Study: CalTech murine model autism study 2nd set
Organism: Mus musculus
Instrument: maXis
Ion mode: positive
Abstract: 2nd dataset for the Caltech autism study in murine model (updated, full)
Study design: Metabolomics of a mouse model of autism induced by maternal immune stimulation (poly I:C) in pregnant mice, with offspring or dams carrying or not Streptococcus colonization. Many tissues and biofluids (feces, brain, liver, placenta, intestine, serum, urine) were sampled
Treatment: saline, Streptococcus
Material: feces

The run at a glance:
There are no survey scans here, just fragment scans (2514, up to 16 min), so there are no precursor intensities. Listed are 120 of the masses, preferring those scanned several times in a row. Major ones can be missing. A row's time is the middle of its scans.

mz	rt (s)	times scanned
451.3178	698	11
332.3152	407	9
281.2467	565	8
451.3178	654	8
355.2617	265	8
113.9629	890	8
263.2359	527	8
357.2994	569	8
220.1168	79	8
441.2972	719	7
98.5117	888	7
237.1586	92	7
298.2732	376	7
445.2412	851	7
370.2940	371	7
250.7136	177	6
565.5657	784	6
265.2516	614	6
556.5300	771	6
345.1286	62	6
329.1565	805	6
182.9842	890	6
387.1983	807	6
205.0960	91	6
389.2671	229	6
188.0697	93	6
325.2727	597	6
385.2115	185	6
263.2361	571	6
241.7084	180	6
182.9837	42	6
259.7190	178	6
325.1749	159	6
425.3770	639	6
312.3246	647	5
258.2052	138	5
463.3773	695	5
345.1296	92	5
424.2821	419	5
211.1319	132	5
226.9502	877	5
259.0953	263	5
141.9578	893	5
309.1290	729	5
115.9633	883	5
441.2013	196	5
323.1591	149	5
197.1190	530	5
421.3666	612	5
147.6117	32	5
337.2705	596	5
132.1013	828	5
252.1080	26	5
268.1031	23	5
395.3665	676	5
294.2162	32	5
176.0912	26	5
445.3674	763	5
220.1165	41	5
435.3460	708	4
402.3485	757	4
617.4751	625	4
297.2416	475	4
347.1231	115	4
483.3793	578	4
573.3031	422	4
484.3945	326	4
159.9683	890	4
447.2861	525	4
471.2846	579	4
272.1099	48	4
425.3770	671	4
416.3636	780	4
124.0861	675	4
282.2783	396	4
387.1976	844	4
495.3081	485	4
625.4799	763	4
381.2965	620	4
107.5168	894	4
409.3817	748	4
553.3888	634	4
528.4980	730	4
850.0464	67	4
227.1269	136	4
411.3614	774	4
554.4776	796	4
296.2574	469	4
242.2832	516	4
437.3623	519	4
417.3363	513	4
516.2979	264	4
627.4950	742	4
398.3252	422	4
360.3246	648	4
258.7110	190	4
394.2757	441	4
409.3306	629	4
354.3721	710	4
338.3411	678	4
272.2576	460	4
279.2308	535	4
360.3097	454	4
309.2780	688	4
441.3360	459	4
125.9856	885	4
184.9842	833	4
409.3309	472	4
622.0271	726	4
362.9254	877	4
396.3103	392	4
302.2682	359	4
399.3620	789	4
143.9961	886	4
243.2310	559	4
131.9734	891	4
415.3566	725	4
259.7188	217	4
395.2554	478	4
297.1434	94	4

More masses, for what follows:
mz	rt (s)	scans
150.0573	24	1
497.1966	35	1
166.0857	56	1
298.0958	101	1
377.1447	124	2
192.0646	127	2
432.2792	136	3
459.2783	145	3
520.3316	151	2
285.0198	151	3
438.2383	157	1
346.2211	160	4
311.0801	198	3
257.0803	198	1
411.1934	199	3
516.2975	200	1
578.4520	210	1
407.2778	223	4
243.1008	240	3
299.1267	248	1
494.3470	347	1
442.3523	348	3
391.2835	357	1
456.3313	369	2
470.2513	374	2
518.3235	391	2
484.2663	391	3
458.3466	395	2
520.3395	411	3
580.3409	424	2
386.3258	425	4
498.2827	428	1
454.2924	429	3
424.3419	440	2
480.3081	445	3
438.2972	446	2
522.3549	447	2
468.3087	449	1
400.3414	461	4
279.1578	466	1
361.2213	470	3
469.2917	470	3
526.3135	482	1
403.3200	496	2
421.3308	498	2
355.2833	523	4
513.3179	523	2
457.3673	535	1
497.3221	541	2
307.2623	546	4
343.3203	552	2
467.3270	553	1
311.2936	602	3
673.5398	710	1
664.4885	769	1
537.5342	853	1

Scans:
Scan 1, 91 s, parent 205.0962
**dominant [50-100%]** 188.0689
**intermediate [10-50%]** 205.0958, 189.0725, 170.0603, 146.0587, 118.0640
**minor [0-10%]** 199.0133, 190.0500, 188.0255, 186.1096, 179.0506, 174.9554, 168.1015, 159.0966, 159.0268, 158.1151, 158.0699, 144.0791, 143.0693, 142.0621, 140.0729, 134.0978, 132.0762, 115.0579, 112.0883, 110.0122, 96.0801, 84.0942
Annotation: Likely Tryptophan, NC(Cc1c[nH]c2ccccc12)C(=O)O (C11H12N2O2, [M+H]+). Confidence 0.88. Likely class: Indoles and derivatives.
Chance of each structure for C11H12N2O2 [M+H]+: Tryptophan, NC(Cc1c[nH]c2ccccc12)C(=O)O 0.88; none of these 0.12
Peaks: 118.0640 C8H8N+ (piece *c1c[nH]c2ccccc12); 144.0791 C10H10N+ (loss of CH3NO2); 146.0587 C9H8NO+ (loss of C2H5NO); 188.0689 C11H10NO2+ (loss of NH3); 205.0958 C11H13N2O2+ (precursor)

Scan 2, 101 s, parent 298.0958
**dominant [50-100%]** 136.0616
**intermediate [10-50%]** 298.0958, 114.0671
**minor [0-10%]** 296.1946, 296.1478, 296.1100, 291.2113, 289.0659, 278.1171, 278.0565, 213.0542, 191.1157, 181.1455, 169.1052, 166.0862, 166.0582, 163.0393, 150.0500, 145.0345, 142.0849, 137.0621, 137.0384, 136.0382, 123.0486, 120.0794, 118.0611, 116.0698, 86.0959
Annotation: [M+H]+ of C11H15N5O3S; a weak lead is 5'-methylthioadenosine, CSCC1OC(n2cnc3c(N)ncnc32)C(O)C1O or something close to it. Confidence 0.56. Likely class: 5'-deoxyribonucleosides.
Chance of each structure for C11H15N5O3S [M+H]+: 5'-methylthioadenosine, CSCC1OC(n2cnc3c(N)ncnc32)C(O)C1O 0.35; CSC1C(O)C(CO)OC1n1cnc2c(N)ncnc21 0.06; CC1(n2cnc3c(N)ncnc32)OC(CO)C(O)C1S 0.04; none of these 0.55
Peaks: 86.0959 C5H12N+; 116.0698 C5H10NO2+; 136.0382 C7H6NO2+; 136.0616 C5H6N5+; 298.0958 C11H16N5O3S+ (precursor)

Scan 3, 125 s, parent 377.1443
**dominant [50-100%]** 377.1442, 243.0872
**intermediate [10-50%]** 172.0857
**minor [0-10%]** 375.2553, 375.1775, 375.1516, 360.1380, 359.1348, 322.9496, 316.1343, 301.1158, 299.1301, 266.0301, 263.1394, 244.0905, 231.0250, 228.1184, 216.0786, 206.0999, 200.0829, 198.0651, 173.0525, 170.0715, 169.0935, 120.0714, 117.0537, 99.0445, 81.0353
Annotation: Formula C17H20N4O6, ion [M+H]+. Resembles Riboflavin (Cc1cc2nc3c(O)nc(=O)nc-3n(CC(O)C(O)C(O)CO)c2cc1C) but not peak for peak; possibly an isomer.
Peaks: 99.0445 C5H7O2+; 117.0537 C5H9O3+; 172.0857 C10H10N3+; 198.0651 C11H8N3O+; 243.0872 C12H11N4O2+; 359.1348 C17H19N4O5+ (loss of H2O); 377.1442 C17H21N4O6+ (precursor)

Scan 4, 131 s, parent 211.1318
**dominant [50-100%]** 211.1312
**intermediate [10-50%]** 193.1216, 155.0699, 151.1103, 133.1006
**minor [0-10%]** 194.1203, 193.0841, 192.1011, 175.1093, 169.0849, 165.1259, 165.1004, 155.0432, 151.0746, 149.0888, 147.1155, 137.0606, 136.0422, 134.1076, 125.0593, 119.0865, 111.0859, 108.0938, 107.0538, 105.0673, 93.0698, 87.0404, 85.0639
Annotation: Level 3: C12H18O3 | [M+H]+ | Jasmonic acid or isomer | CCC=CCC1C(=O)CCC1CC(=O)O.
Peaks: 85.0639 C5H9O+; 93.0698 C7H9+; 133.1006 C10H13+ (loss of C2H6O3); 147.1155 C11H15+ (loss of CH2O2 + H2O); 151.0746 C9H11O2+ (loss of C3H8O); 151.1103 C10H15O+ (loss of C2H4O2); 155.0699 C8H11O3+ (loss of C4H8); 165.1259 C11H17O+ (loss of CH2O2); 169.0849 C9H13O3+ (loss of C3H6); 193.1216 C12H17O2+ (loss of H2O); 211.1312 C12H19O3+ (precursor)

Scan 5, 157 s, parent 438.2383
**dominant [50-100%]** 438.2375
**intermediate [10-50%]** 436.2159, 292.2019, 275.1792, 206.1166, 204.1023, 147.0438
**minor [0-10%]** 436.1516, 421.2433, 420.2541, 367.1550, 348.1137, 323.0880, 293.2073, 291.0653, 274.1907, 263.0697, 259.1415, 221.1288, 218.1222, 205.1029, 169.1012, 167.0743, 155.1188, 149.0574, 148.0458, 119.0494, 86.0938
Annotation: Likely Dicoumaroyl Spermidine, O=C(C=Cc1ccc(O)cc1)NCCCCNCCCNC(=O)C=Cc1ccc(O)cc1 (C25H31N3O4, [M+H]+).

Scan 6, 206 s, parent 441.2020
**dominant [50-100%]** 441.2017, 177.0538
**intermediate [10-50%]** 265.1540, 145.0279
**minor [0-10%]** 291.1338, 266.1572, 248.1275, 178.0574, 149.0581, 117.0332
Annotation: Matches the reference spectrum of Diferuloyl putrescine. Formula C24H28N2O6, ion [M+H]+, structure COc1cc(C=CC(=O)NCCCCNC(=O)C=Cc2ccc(O)c(OC)c2)ccc1O.
Peaks: 117.0332 C8H5O+; 145.0279 C9H5O2+; 149.0581 C9H9O2+ (piece *C=Cc1ccc(O)c(OC)c1); 177.0538 C10H9O3+ feruloyl acylium; 248.1275 C14H18NO3+ (piece *CCCCNC(=O)C=Cc1ccc(O)c(OC)c1); 265.1540 C14H21N2O3+ (piece *NCCCCNC(=O)C=Cc1ccc(O)c(OC)c1); 291.1338 C15H19N2O4+ (piece *C(=O)NCCCCNC(=O)C=Cc1ccc(O)c(OC)c1); 441.2017 C24H29N2O6+ (precursor)

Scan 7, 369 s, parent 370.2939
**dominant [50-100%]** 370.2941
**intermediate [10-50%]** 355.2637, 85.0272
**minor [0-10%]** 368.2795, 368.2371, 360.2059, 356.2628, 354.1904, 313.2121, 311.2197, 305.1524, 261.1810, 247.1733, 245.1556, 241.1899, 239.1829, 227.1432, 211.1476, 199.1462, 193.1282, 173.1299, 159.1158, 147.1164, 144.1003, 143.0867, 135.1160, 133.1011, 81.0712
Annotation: CAR 14:1, C21H39NO4, [M+H]+; acylcarnitine by its class-specific fragments.
Peaks: 85.0272 C4H5O2+; 133.1011 C10H13+; 135.1160 C10H15+; 144.1003 C7H14NO2+; 147.1164 C11H15+; 159.1158 C12H15+; 199.1462 C15H19+; 311.2197 C18H31O4+ (loss of C3H9N); 370.2941 C21H40NO4+ (precursor)

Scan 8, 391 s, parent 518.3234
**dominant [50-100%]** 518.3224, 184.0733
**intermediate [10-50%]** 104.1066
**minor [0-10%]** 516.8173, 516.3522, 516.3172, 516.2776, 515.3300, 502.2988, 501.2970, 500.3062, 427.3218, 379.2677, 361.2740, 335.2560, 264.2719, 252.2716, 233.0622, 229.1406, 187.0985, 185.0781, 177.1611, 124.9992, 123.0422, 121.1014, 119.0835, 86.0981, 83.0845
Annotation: Lipid: LPC 18:3 (C26H48NO7P, [M+H]+).
Peaks: 104.1066 C5H14NO+; 121.1014 C9H13+; 124.9992 C2H6O4P+; 184.0733 C5H15NO4P+; 335.2560 C21H35O3+; 501.2970 C26H46O7P+ (loss of NH3); 518.3224 C26H49NO7P+ (precursor)

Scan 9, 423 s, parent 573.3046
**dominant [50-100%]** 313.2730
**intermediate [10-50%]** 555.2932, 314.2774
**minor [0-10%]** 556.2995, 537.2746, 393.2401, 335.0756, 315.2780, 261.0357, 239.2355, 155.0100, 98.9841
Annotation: Likely the lipid LPI 16:0 (C25H49O12P, [M+H]+). Confidence 0.88.
Peaks: 155.0100 C3H8O5P+; 313.2730 C19H37O3+

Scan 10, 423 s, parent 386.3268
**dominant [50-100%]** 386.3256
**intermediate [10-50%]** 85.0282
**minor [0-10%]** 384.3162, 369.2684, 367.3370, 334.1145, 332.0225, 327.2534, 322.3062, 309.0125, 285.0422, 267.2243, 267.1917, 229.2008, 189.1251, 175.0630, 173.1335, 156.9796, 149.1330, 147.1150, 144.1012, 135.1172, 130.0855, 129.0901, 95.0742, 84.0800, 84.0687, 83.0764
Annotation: Level 3: CAR 15:0 | C22H43NO4 | [M+H]+.
Peaks: 84.0800 C5H10N+; 85.0282 C4H5O2+; 129.0901 C7H13O2+; 130.0855 C6H12NO2+; 144.1012 C7H14NO2+; 386.3256 C22H44NO4+ (precursor)

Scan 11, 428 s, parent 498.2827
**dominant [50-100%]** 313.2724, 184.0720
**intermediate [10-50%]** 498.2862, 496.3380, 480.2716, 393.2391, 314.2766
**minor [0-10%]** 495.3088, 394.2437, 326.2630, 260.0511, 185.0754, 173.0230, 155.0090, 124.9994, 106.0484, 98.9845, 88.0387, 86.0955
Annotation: [M+H]+ of LPS 16:0, C22H44NO9P. Confidence 0.91.
Peaks: 86.0955 C5H12N+; 88.0387 C3H6NO2+; 106.0484 C3H8NO3+; 124.9994 C2H6O4P+; 155.0090 C3H8O5P+; 184.0720 C5H15NO4P+; 313.2724 C19H37O3+; 393.2391 C19H38O6P+; 480.2716 C22H43NO8P+ (loss of H2O)

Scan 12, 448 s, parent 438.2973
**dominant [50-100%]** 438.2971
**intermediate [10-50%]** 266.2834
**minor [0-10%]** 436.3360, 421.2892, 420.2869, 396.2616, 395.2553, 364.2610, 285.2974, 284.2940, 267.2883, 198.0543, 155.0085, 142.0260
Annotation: [M+H]+ of C21H44NO6P. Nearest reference: LPE O-16:1; the fit is partial. Compound class: ether lysophosphatidylethanolamine.
Peaks: 142.0260 C2H9NO4P+; 266.2834 C18H36N+; 284.2940 C18H38NO+; 364.2610 C18H39NO4P+ (loss of C3H6O2); 420.2869 C21H43NO5P+ (loss of H2O); 438.2971 C21H45NO6P+ (precursor)

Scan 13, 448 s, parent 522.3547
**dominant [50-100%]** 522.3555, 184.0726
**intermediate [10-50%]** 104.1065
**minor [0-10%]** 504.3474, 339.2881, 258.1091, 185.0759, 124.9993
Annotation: LPC 18:1, C26H52NO7P, [M+H]+; lysophosphatidylcholine by its class-specific fragments.
Peaks: 104.1065 C5H14NO+; 124.9993 C2H6O4P+; 184.0726 C5H15NO4P+; 522.3555 C26H53NO7P+ (precursor)

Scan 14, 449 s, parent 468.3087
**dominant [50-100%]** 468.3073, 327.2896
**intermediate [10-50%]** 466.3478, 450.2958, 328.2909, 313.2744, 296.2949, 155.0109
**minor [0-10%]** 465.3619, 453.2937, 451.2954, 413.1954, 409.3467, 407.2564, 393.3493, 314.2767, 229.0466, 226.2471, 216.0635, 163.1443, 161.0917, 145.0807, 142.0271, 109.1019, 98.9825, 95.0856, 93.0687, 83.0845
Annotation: lysophosphatidylethanolamine; LPE 17:0; C22H46NO7P; [M+H]+.
Peaks: 95.0856 C7H11+; 229.0466 C6H14O7P+; 450.2958 C22H45NO6P+ (loss of H2O); 468.3073 C22H47NO7P+ (precursor)

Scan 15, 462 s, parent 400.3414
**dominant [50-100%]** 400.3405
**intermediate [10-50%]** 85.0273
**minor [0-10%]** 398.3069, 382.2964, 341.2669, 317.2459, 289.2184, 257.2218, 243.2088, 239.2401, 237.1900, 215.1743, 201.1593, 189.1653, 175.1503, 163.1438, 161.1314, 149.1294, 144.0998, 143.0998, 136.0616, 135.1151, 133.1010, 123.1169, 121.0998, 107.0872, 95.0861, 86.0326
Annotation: Fragments are those of a acylcarnitine. Mass fits CAR 16:0, C23H45NO4, as [M+H]+.
Peaks: 85.0273 C4H5O2+; 121.0998 C9H13+; 123.1169 C9H15+; 133.1010 C10H13+; 161.1314 C12H17+; 341.2669 C20H37O4+ (loss of C3H9N); 400.3405 C23H46NO4+ (precursor)

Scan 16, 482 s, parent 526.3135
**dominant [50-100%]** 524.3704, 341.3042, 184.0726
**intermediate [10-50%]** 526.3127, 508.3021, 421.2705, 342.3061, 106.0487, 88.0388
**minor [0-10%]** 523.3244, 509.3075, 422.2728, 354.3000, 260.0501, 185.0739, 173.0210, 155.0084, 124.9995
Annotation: [M+H]+ of LPS 18:0, C24H48NO9P. Confidence 0.94.
Peaks: 88.0388 C3H6NO2+; 106.0487 C3H8NO3+; 124.9995 C2H6O4P+; 173.0210 C3H10O6P+; 184.0726 C5H15NO4P+; 341.3042 C21H41O3+; 354.3000 C21H40NO3+; 421.2705 C21H42O6P+; 508.3021 C24H47NO8P+ (loss of H2O); 526.3127 C24H49NO9P+ (precursor)

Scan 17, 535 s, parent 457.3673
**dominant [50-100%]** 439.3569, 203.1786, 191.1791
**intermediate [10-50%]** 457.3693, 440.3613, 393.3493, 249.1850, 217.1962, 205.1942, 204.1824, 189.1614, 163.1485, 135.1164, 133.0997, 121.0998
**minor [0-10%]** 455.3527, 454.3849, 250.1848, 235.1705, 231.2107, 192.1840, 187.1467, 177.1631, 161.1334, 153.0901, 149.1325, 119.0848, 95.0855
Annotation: [M+H]+ of C30H48O3; a weak lead is Oleanolic acid, CC1(C)CCC2(C(=O)O)CCC3(C)C(=CCC4C5(C)CCC(O)C(C)(C)C5CCC43C)C2C1 or something close to it. Confidence 0.67. Likely class: Prenol lipids.
Chance of each structure for C30H48O3 [M+H]+: Oleanolic acid, CC1(C)CCC2(C(=O)O)CCC3(C)C(=CCC4C5(C)CCC(O)C(C)(C)C5CCC43C)C2C1 0.21; Ursolic acid, CC1CCC2(C(=O)O)CCC3(C)C(=CCC4C5(C)CCC(O)C(C)(C)C5CCC43C)C2C1C 0.12; Katonic acid, CC1(C(=O)O)CCC2(C)CCC3(C)C(=CCC4C5(C)CCC(O)C(C)(C)C5CCC43C)C2C1 0.07; Ursolic acid (Malol), CC1CC(C(=O)O)C2CCC3(C)C(=CCC4C5(C)CCC(O)C(C)(C)C5CCC43C)C2C1C 0.05; Oleanolic Acid (Caryophyllin), CC1(C)CC(C(=O)O)C2CCC3(C)C(=CCC4C5(C)CCC(O)C(C)(C)C5CCC43C)C2C1 0.05; none of these 0.50
Peaks: 95.0855 C7H11+; 119.0848 C9H11+; 121.0998 C9H13+; 133.0997 C10H13+; 135.1164 C10H15+; 149.1325 C11H17+; 153.0901 C9H13O2+; 177.1631 C13H21+; 187.1467 C14H19+; 191.1791 C14H23+; 203.1786 C15H23+; 205.1942 C15H25+; 393.3493 C29H45+ (loss of CH2O2 + H2O); 439.3569 C30H47O2+ (loss of H2O); 457.3693 C30H49O3+ (precursor)

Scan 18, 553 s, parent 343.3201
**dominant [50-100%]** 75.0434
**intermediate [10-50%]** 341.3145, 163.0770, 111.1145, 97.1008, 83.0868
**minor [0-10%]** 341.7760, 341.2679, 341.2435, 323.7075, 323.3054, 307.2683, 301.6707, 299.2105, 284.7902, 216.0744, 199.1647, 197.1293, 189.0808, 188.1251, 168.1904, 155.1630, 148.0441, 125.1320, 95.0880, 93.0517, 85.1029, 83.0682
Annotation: Tentatively the lipid MG O-18:1 (C21H42O3, [M+H]+). Confidence 0.58.
Peaks: 75.0434 C3H7O2+; 97.1008 C7H13+; 125.1320 C9H17+

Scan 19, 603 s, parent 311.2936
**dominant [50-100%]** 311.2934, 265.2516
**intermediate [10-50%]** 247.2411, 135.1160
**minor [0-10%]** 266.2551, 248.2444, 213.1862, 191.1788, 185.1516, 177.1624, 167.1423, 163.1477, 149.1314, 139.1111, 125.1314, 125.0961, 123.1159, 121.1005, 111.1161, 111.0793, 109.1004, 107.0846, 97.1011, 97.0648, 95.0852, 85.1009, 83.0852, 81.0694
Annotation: [M+H]+ of FA 18:1 ethyl ester, C20H38O2; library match, given at the level the spectrum supports. Double-bond position and branching are not determined. Belongs to fatty acid ester.
Peaks: 81.0694 C6H9+; 83.0852 C6H11+; 85.1009 C6H13+; 95.0852 C7H11+; 97.0648 C6H9O+; 97.1011 C7H13+; 107.0846 C8H11+; 109.1004 C8H13+; 111.0793 C7H11O+; 111.1161 C8H15+; 121.1005 C9H13+; 123.1159 C9H15+; 125.0961 C8H13O+; 125.1314 C9H17+; 135.1160 C10H15+; 139.1111 C9H15O+; 149.1314 C11H17+; 163.1477 C12H19+; 167.1423 C11H19O+; 247.2411 C18H31+; 265.2516 C18H33O+ (loss of C2H6O); 311.2934 C20H39O2+ (precursor)

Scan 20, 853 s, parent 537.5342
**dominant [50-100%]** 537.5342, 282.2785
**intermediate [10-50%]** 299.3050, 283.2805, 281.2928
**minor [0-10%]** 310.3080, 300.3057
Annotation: [M+H]+ of C34H68N2O2; a weak lead is N-[2-(hexadecanoylamino)ethyl]hexadecanamide, CCCCCCCCCCCCCCCC(=O)NCCNC(=O)CCCCCCCCCCCCCCC or something close to it. Confidence 0.51. Likely class: Fatty Acyls.
Chance of each structure for C34H68N2O2 [M+H]+: N-[2-(hexadecanoylamino)ethyl]hexadecanamide, CCCCCCCCCCCCCCCC(=O)NCCNC(=O)CCCCCCCCCCCCCCC 0.39; none of these 0.61
Peaks: 281.2928 C18H37N2+; 282.2785 C18H36NO+; 299.3050 C18H39N2O+; 310.3080 C20H40NO+; 537.5342 C34H69N2O2+ (precursor)

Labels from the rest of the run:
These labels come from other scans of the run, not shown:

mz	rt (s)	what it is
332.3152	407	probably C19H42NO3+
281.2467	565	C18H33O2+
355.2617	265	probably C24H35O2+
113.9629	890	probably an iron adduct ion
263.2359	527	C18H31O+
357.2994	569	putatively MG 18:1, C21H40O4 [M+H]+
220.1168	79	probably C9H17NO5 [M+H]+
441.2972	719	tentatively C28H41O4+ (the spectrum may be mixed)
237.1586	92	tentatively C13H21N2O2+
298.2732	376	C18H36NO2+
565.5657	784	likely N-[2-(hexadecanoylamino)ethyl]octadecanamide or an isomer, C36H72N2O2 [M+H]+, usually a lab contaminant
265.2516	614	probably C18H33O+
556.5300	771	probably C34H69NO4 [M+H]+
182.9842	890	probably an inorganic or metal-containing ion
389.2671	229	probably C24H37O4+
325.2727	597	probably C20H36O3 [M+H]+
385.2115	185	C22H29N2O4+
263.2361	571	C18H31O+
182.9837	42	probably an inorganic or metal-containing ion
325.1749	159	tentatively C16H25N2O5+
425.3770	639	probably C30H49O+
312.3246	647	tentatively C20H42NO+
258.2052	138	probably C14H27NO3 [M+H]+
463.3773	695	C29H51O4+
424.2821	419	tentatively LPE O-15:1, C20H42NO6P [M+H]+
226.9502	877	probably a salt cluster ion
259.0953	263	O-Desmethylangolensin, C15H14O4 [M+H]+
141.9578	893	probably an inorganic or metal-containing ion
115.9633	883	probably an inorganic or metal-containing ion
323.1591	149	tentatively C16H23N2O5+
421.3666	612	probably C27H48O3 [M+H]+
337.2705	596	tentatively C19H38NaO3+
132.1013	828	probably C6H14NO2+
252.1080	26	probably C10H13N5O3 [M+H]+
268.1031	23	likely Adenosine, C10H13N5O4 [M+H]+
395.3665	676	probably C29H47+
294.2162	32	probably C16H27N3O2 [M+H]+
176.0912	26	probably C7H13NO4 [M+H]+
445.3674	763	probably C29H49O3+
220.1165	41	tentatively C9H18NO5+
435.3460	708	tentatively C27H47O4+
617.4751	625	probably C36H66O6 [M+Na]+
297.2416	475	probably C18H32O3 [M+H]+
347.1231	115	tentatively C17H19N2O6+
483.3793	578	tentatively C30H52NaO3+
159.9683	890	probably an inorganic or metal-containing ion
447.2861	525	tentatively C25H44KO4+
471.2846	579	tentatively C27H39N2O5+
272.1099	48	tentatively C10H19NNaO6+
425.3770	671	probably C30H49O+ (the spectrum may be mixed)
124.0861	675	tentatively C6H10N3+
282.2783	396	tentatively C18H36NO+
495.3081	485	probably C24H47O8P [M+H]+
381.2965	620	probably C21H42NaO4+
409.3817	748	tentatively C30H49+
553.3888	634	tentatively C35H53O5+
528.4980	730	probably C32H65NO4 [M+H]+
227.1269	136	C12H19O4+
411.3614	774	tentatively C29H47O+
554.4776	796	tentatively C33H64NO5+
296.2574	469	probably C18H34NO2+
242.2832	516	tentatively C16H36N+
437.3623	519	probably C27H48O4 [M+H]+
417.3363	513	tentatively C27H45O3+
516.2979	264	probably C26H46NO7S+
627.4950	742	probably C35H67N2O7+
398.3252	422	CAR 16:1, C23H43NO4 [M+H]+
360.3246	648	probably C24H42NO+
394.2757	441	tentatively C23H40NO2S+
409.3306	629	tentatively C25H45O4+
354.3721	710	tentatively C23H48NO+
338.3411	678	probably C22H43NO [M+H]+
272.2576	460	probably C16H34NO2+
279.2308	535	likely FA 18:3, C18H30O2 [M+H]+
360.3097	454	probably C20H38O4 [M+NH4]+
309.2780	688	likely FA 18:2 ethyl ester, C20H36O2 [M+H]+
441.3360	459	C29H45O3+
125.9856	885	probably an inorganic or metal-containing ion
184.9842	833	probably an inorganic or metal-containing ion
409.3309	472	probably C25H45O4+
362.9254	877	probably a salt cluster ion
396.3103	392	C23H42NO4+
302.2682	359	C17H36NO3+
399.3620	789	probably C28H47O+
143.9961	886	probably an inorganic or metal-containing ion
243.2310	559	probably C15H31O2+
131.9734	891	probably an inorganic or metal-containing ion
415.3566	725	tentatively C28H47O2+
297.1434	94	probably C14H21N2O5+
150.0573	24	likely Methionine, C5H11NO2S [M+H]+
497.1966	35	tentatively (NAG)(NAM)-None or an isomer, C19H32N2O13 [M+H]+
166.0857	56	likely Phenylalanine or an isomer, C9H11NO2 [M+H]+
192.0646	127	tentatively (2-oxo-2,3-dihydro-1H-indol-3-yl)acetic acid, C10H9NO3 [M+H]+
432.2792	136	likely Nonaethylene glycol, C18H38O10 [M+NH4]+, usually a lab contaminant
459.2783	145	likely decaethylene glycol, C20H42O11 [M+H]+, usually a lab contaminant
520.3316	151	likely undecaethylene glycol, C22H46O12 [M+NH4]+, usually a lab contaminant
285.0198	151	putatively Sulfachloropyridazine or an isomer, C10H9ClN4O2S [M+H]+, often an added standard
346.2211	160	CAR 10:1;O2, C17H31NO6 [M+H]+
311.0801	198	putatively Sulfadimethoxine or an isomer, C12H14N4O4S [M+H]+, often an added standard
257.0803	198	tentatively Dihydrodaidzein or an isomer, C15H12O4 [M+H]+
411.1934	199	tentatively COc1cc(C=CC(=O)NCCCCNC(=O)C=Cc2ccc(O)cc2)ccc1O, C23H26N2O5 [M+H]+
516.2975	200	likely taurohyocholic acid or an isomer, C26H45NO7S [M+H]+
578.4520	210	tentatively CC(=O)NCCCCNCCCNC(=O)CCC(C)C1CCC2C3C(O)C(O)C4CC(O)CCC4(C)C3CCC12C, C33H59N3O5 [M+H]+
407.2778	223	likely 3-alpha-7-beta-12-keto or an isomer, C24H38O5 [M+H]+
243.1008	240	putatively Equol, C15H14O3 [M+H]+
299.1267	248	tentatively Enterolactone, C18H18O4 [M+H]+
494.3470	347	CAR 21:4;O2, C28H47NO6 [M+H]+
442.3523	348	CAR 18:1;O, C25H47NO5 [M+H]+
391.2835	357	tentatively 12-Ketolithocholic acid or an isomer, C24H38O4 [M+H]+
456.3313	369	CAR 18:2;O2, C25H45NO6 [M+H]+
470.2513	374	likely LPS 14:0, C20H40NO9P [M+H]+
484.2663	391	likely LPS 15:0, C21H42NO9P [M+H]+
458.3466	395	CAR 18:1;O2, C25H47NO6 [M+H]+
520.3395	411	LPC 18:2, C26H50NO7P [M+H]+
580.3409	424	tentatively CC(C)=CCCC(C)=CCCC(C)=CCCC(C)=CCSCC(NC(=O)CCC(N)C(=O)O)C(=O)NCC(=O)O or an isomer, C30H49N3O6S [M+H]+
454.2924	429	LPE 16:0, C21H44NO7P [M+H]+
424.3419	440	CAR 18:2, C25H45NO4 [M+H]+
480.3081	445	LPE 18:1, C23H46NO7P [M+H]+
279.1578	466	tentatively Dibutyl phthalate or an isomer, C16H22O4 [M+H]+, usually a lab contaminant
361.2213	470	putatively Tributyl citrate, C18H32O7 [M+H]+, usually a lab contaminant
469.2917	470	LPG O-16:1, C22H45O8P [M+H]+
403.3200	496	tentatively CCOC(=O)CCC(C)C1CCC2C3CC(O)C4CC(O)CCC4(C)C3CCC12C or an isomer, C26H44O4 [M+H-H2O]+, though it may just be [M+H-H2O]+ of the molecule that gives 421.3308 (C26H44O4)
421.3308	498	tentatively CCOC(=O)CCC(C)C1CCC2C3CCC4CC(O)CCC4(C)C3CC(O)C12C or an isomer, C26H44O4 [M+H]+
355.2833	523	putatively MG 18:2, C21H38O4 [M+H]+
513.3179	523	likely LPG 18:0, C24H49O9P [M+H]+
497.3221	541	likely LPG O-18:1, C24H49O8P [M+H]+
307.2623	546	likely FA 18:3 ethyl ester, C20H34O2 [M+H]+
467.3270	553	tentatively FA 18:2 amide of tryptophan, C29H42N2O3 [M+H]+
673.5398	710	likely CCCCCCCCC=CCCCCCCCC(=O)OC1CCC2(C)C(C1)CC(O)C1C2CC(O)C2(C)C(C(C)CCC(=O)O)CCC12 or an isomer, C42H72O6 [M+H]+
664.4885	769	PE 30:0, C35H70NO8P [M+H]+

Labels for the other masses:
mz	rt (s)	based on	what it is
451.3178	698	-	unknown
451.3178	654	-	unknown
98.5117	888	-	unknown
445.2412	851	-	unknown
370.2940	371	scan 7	CAR 14:1, C21H39NO4 [M+H]+
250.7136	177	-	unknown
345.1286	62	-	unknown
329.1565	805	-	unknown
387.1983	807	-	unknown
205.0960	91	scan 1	likely Tryptophan, C11H12N2O2 [M+H]+
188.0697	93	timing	probably [M+H-NH3]+ of the molecule that gives 205.0960 (likely Tryptophan)
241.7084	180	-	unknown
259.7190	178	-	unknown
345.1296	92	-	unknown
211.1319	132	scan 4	tentatively Jasmonic acid or an isomer, C12H18O3 [M+H]+
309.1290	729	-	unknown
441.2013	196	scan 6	putatively Diferuloyl putrescine, C24H28N2O6 [M+H]+
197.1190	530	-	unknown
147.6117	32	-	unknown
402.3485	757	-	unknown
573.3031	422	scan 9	likely LPI 16:0, C25H49O12P [M+H]+
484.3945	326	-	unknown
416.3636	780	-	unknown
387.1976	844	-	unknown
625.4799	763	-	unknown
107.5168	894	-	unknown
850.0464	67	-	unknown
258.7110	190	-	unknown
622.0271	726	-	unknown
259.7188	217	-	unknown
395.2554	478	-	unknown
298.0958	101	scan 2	tentatively 5'-methylthioadenosine or an isomer, C11H15N5O3S [M+H]+
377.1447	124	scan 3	tentatively Riboflavin or an isomer, C17H20N4O6 [M+H]+
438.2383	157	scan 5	likely Dicoumaroyl Spermidine, C25H31N3O4 [M+H]+
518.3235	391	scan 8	LPC 18:3, C26H48NO7P [M+H]+
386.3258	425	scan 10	CAR 15:0, C22H43NO4 [M+H]+
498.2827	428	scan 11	LPS 16:0, C22H44NO9P [M+H]+
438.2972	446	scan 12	tentatively LPE O-16:1 or an isomer, C21H44NO6P [M+H]+
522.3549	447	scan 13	LPC 18:1, C26H52NO7P [M+H]+
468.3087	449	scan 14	LPE 17:0, C22H46NO7P [M+H]+
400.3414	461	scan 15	CAR 16:0, C23H45NO4 [M+H]+
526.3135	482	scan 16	LPS 18:0, C24H48NO9P [M+H]+
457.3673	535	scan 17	tentatively Oleanolic acid or an isomer, C30H48O3 [M+H]+
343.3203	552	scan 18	tentatively MG O-18:1, C21H42O3 [M+H]+
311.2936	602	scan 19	putatively FA 18:1 ethyl ester, C20H38O2 [M+H]+
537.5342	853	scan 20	tentatively N-[2-(hexadecanoylamino)ethyl]hexadecanamide or an isomer, C34H68N2O2 [M+H]+, usually a lab contaminant

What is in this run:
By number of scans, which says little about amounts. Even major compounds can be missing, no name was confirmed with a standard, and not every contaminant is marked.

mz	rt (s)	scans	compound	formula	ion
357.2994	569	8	putatively MG 18:1	C21H40O4	[M+H]+
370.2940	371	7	CAR 14:1	C21H39NO4	[M+H]+
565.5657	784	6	likely N-[2-(hexadecanoylamino)ethyl]octadecanamide or an isomer, usually a lab contaminant	C36H72N2O2	[M+H]+
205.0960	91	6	likely Tryptophan	C11H12N2O2	[M+H]+
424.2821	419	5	tentatively LPE O-15:1	C20H42NO6P	[M+H]+
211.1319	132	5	tentatively Jasmonic acid or an isomer	C12H18O3	[M+H]+
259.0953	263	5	O-Desmethylangolensin	C15H14O4	[M+H]+
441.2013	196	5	putatively Diferuloyl putrescine	C24H28N2O6	[M+H]+
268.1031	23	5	likely Adenosine	C10H13N5O4	[M+H]+
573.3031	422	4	likely LPI 16:0	C25H49O12P	[M+H]+
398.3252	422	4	CAR 16:1	C23H43NO4	[M+H]+
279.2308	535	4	likely FA 18:3	C18H30O2	[M+H]+
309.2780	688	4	likely FA 18:2 ethyl ester	C20H36O2	[M+H]+
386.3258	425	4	CAR 15:0	C22H43NO4	[M+H]+
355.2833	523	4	putatively MG 18:2	C21H38O4	[M+H]+
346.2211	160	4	CAR 10:1;O2	C17H31NO6	[M+H]+
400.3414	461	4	CAR 16:0	C23H45NO4	[M+H]+
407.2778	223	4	likely 3-alpha-7-beta-12-keto or an isomer	C24H38O5	[M+H]+
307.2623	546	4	likely FA 18:3 ethyl ester	C20H34O2	[M+H]+
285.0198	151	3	putatively Sulfachloropyridazine or an isomer, often an added standard	C10H9ClN4O2S	[M+H]+
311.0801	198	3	putatively Sulfadimethoxine or an isomer, often an added standard	C12H14N4O4S	[M+H]+
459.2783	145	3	likely decaethylene glycol, usually a lab contaminant	C20H42O11	[M+H]+
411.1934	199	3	tentatively COc1cc(C=CC(=O)NCCCCNC(=O)C=Cc2ccc(O)cc2)ccc1O	C23H26N2O5	[M+H]+
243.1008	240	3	putatively Equol	C15H14O3	[M+H]+
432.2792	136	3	likely Nonaethylene glycol, usually a lab contaminant	C18H38O10	[M+NH4]+
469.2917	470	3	LPG O-16:1	C22H45O8P	[M+H]+
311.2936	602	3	putatively FA 18:1 ethyl ester	C20H38O2	[M+H]+
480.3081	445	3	LPE 18:1	C23H46NO7P	[M+H]+
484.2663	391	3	likely LPS 15:0	C21H42NO9P	[M+H]+
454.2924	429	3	LPE 16:0	C21H44NO7P	[M+H]+
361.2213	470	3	putatively Tributyl citrate, usually a lab contaminant	C18H32O7	[M+H]+
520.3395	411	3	LPC 18:2	C26H50NO7P	[M+H]+
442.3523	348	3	CAR 18:1;O	C25H47NO5	[M+H]+
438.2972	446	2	tentatively LPE O-16:1 or an isomer	C21H44NO6P	[M+H]+
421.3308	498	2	tentatively CCOC(=O)CCC(C)C1CCC2C3CCC4CC(O)CCC4(C)C3CC(O)C12C or an isomer	C26H44O4	[M+H]+
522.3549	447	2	LPC 18:1	C26H52NO7P	[M+H]+
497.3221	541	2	likely LPG O-18:1	C24H49O8P	[M+H]+
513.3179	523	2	likely LPG 18:0	C24H49O9P	[M+H]+
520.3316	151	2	likely undecaethylene glycol, usually a lab contaminant	C22H46O12	[M+NH4]+
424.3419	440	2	CAR 18:2	C25H45NO4	[M+H]+
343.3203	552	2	tentatively MG O-18:1	C21H42O3	[M+H]+
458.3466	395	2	CAR 18:1;O2	C25H47NO6	[M+H]+
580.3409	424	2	tentatively CC(C)=CCCC(C)=CCCC(C)=CCCC(C)=CCSCC(NC(=O)CCC(N)C(=O)O)C(=O)NCC(=O)O or an isomer	C30H49N3O6S	[M+H]+
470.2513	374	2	likely LPS 14:0	C20H40NO9P	[M+H]+
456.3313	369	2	CAR 18:2;O2	C25H45NO6	[M+H]+
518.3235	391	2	LPC 18:3	C26H48NO7P	[M+H]+
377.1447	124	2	tentatively Riboflavin or an isomer	C17H20N4O6	[M+H]+
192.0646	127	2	tentatively (2-oxo-2,3-dihydro-1H-indol-3-yl)acetic acid	C10H9NO3	[M+H]+
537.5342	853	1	tentatively N-[2-(hexadecanoylamino)ethyl]hexadecanamide or an isomer, usually a lab contaminant	C34H68N2O2	[M+H]+
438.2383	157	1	likely Dicoumaroyl Spermidine	C25H31N3O4	[M+H]+
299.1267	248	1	tentatively Enterolactone	C18H18O4	[M+H]+
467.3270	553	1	tentatively FA 18:2 amide of tryptophan	C29H42N2O3	[M+H]+
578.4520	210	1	tentatively CC(=O)NCCCCNCCCNC(=O)CCC(C)C1CCC2C3C(O)C(O)C4CC(O)CCC4(C)C3CCC12C	C33H59N3O5	[M+H]+
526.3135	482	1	LPS 18:0	C24H48NO9P	[M+H]+
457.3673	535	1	tentatively Oleanolic acid or an isomer	C30H48O3	[M+H]+
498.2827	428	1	LPS 16:0	C22H44NO9P	[M+H]+
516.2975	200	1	likely taurohyocholic acid or an isomer	C26H45NO7S	[M+H]+
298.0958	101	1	tentatively 5'-methylthioadenosine or an isomer	C11H15N5O3S	[M+H]+
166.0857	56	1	likely Phenylalanine or an isomer	C9H11NO2	[M+H]+
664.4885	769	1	PE 30:0	C35H70NO8P	[M+H]+
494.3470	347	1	CAR 21:4;O2	C28H47NO6	[M+H]+
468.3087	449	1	LPE 17:0	C22H46NO7P	[M+H]+
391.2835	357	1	tentatively 12-Ketolithocholic acid or an isomer	C24H38O4	[M+H]+
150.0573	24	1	likely Methionine	C5H11NO2S	[M+H]+
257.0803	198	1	tentatively Dihydrodaidzein or an isomer	C15H12O4	[M+H]+
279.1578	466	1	tentatively Dibutyl phthalate or an isomer, usually a lab contaminant	C16H22O4	[M+H]+
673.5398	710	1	likely CCCCCCCCC=CCCCCCCCC(=O)OC1CCC2(C)C(C1)CC(O)C1C2CC(O)C2(C)C(C(C)CCC(=O)O)CCC12 or an isomer	C42H72O6	[M+H]+
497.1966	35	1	tentatively (NAG)(NAM)-None or an isomer	C19H32N2O13	[M+H]+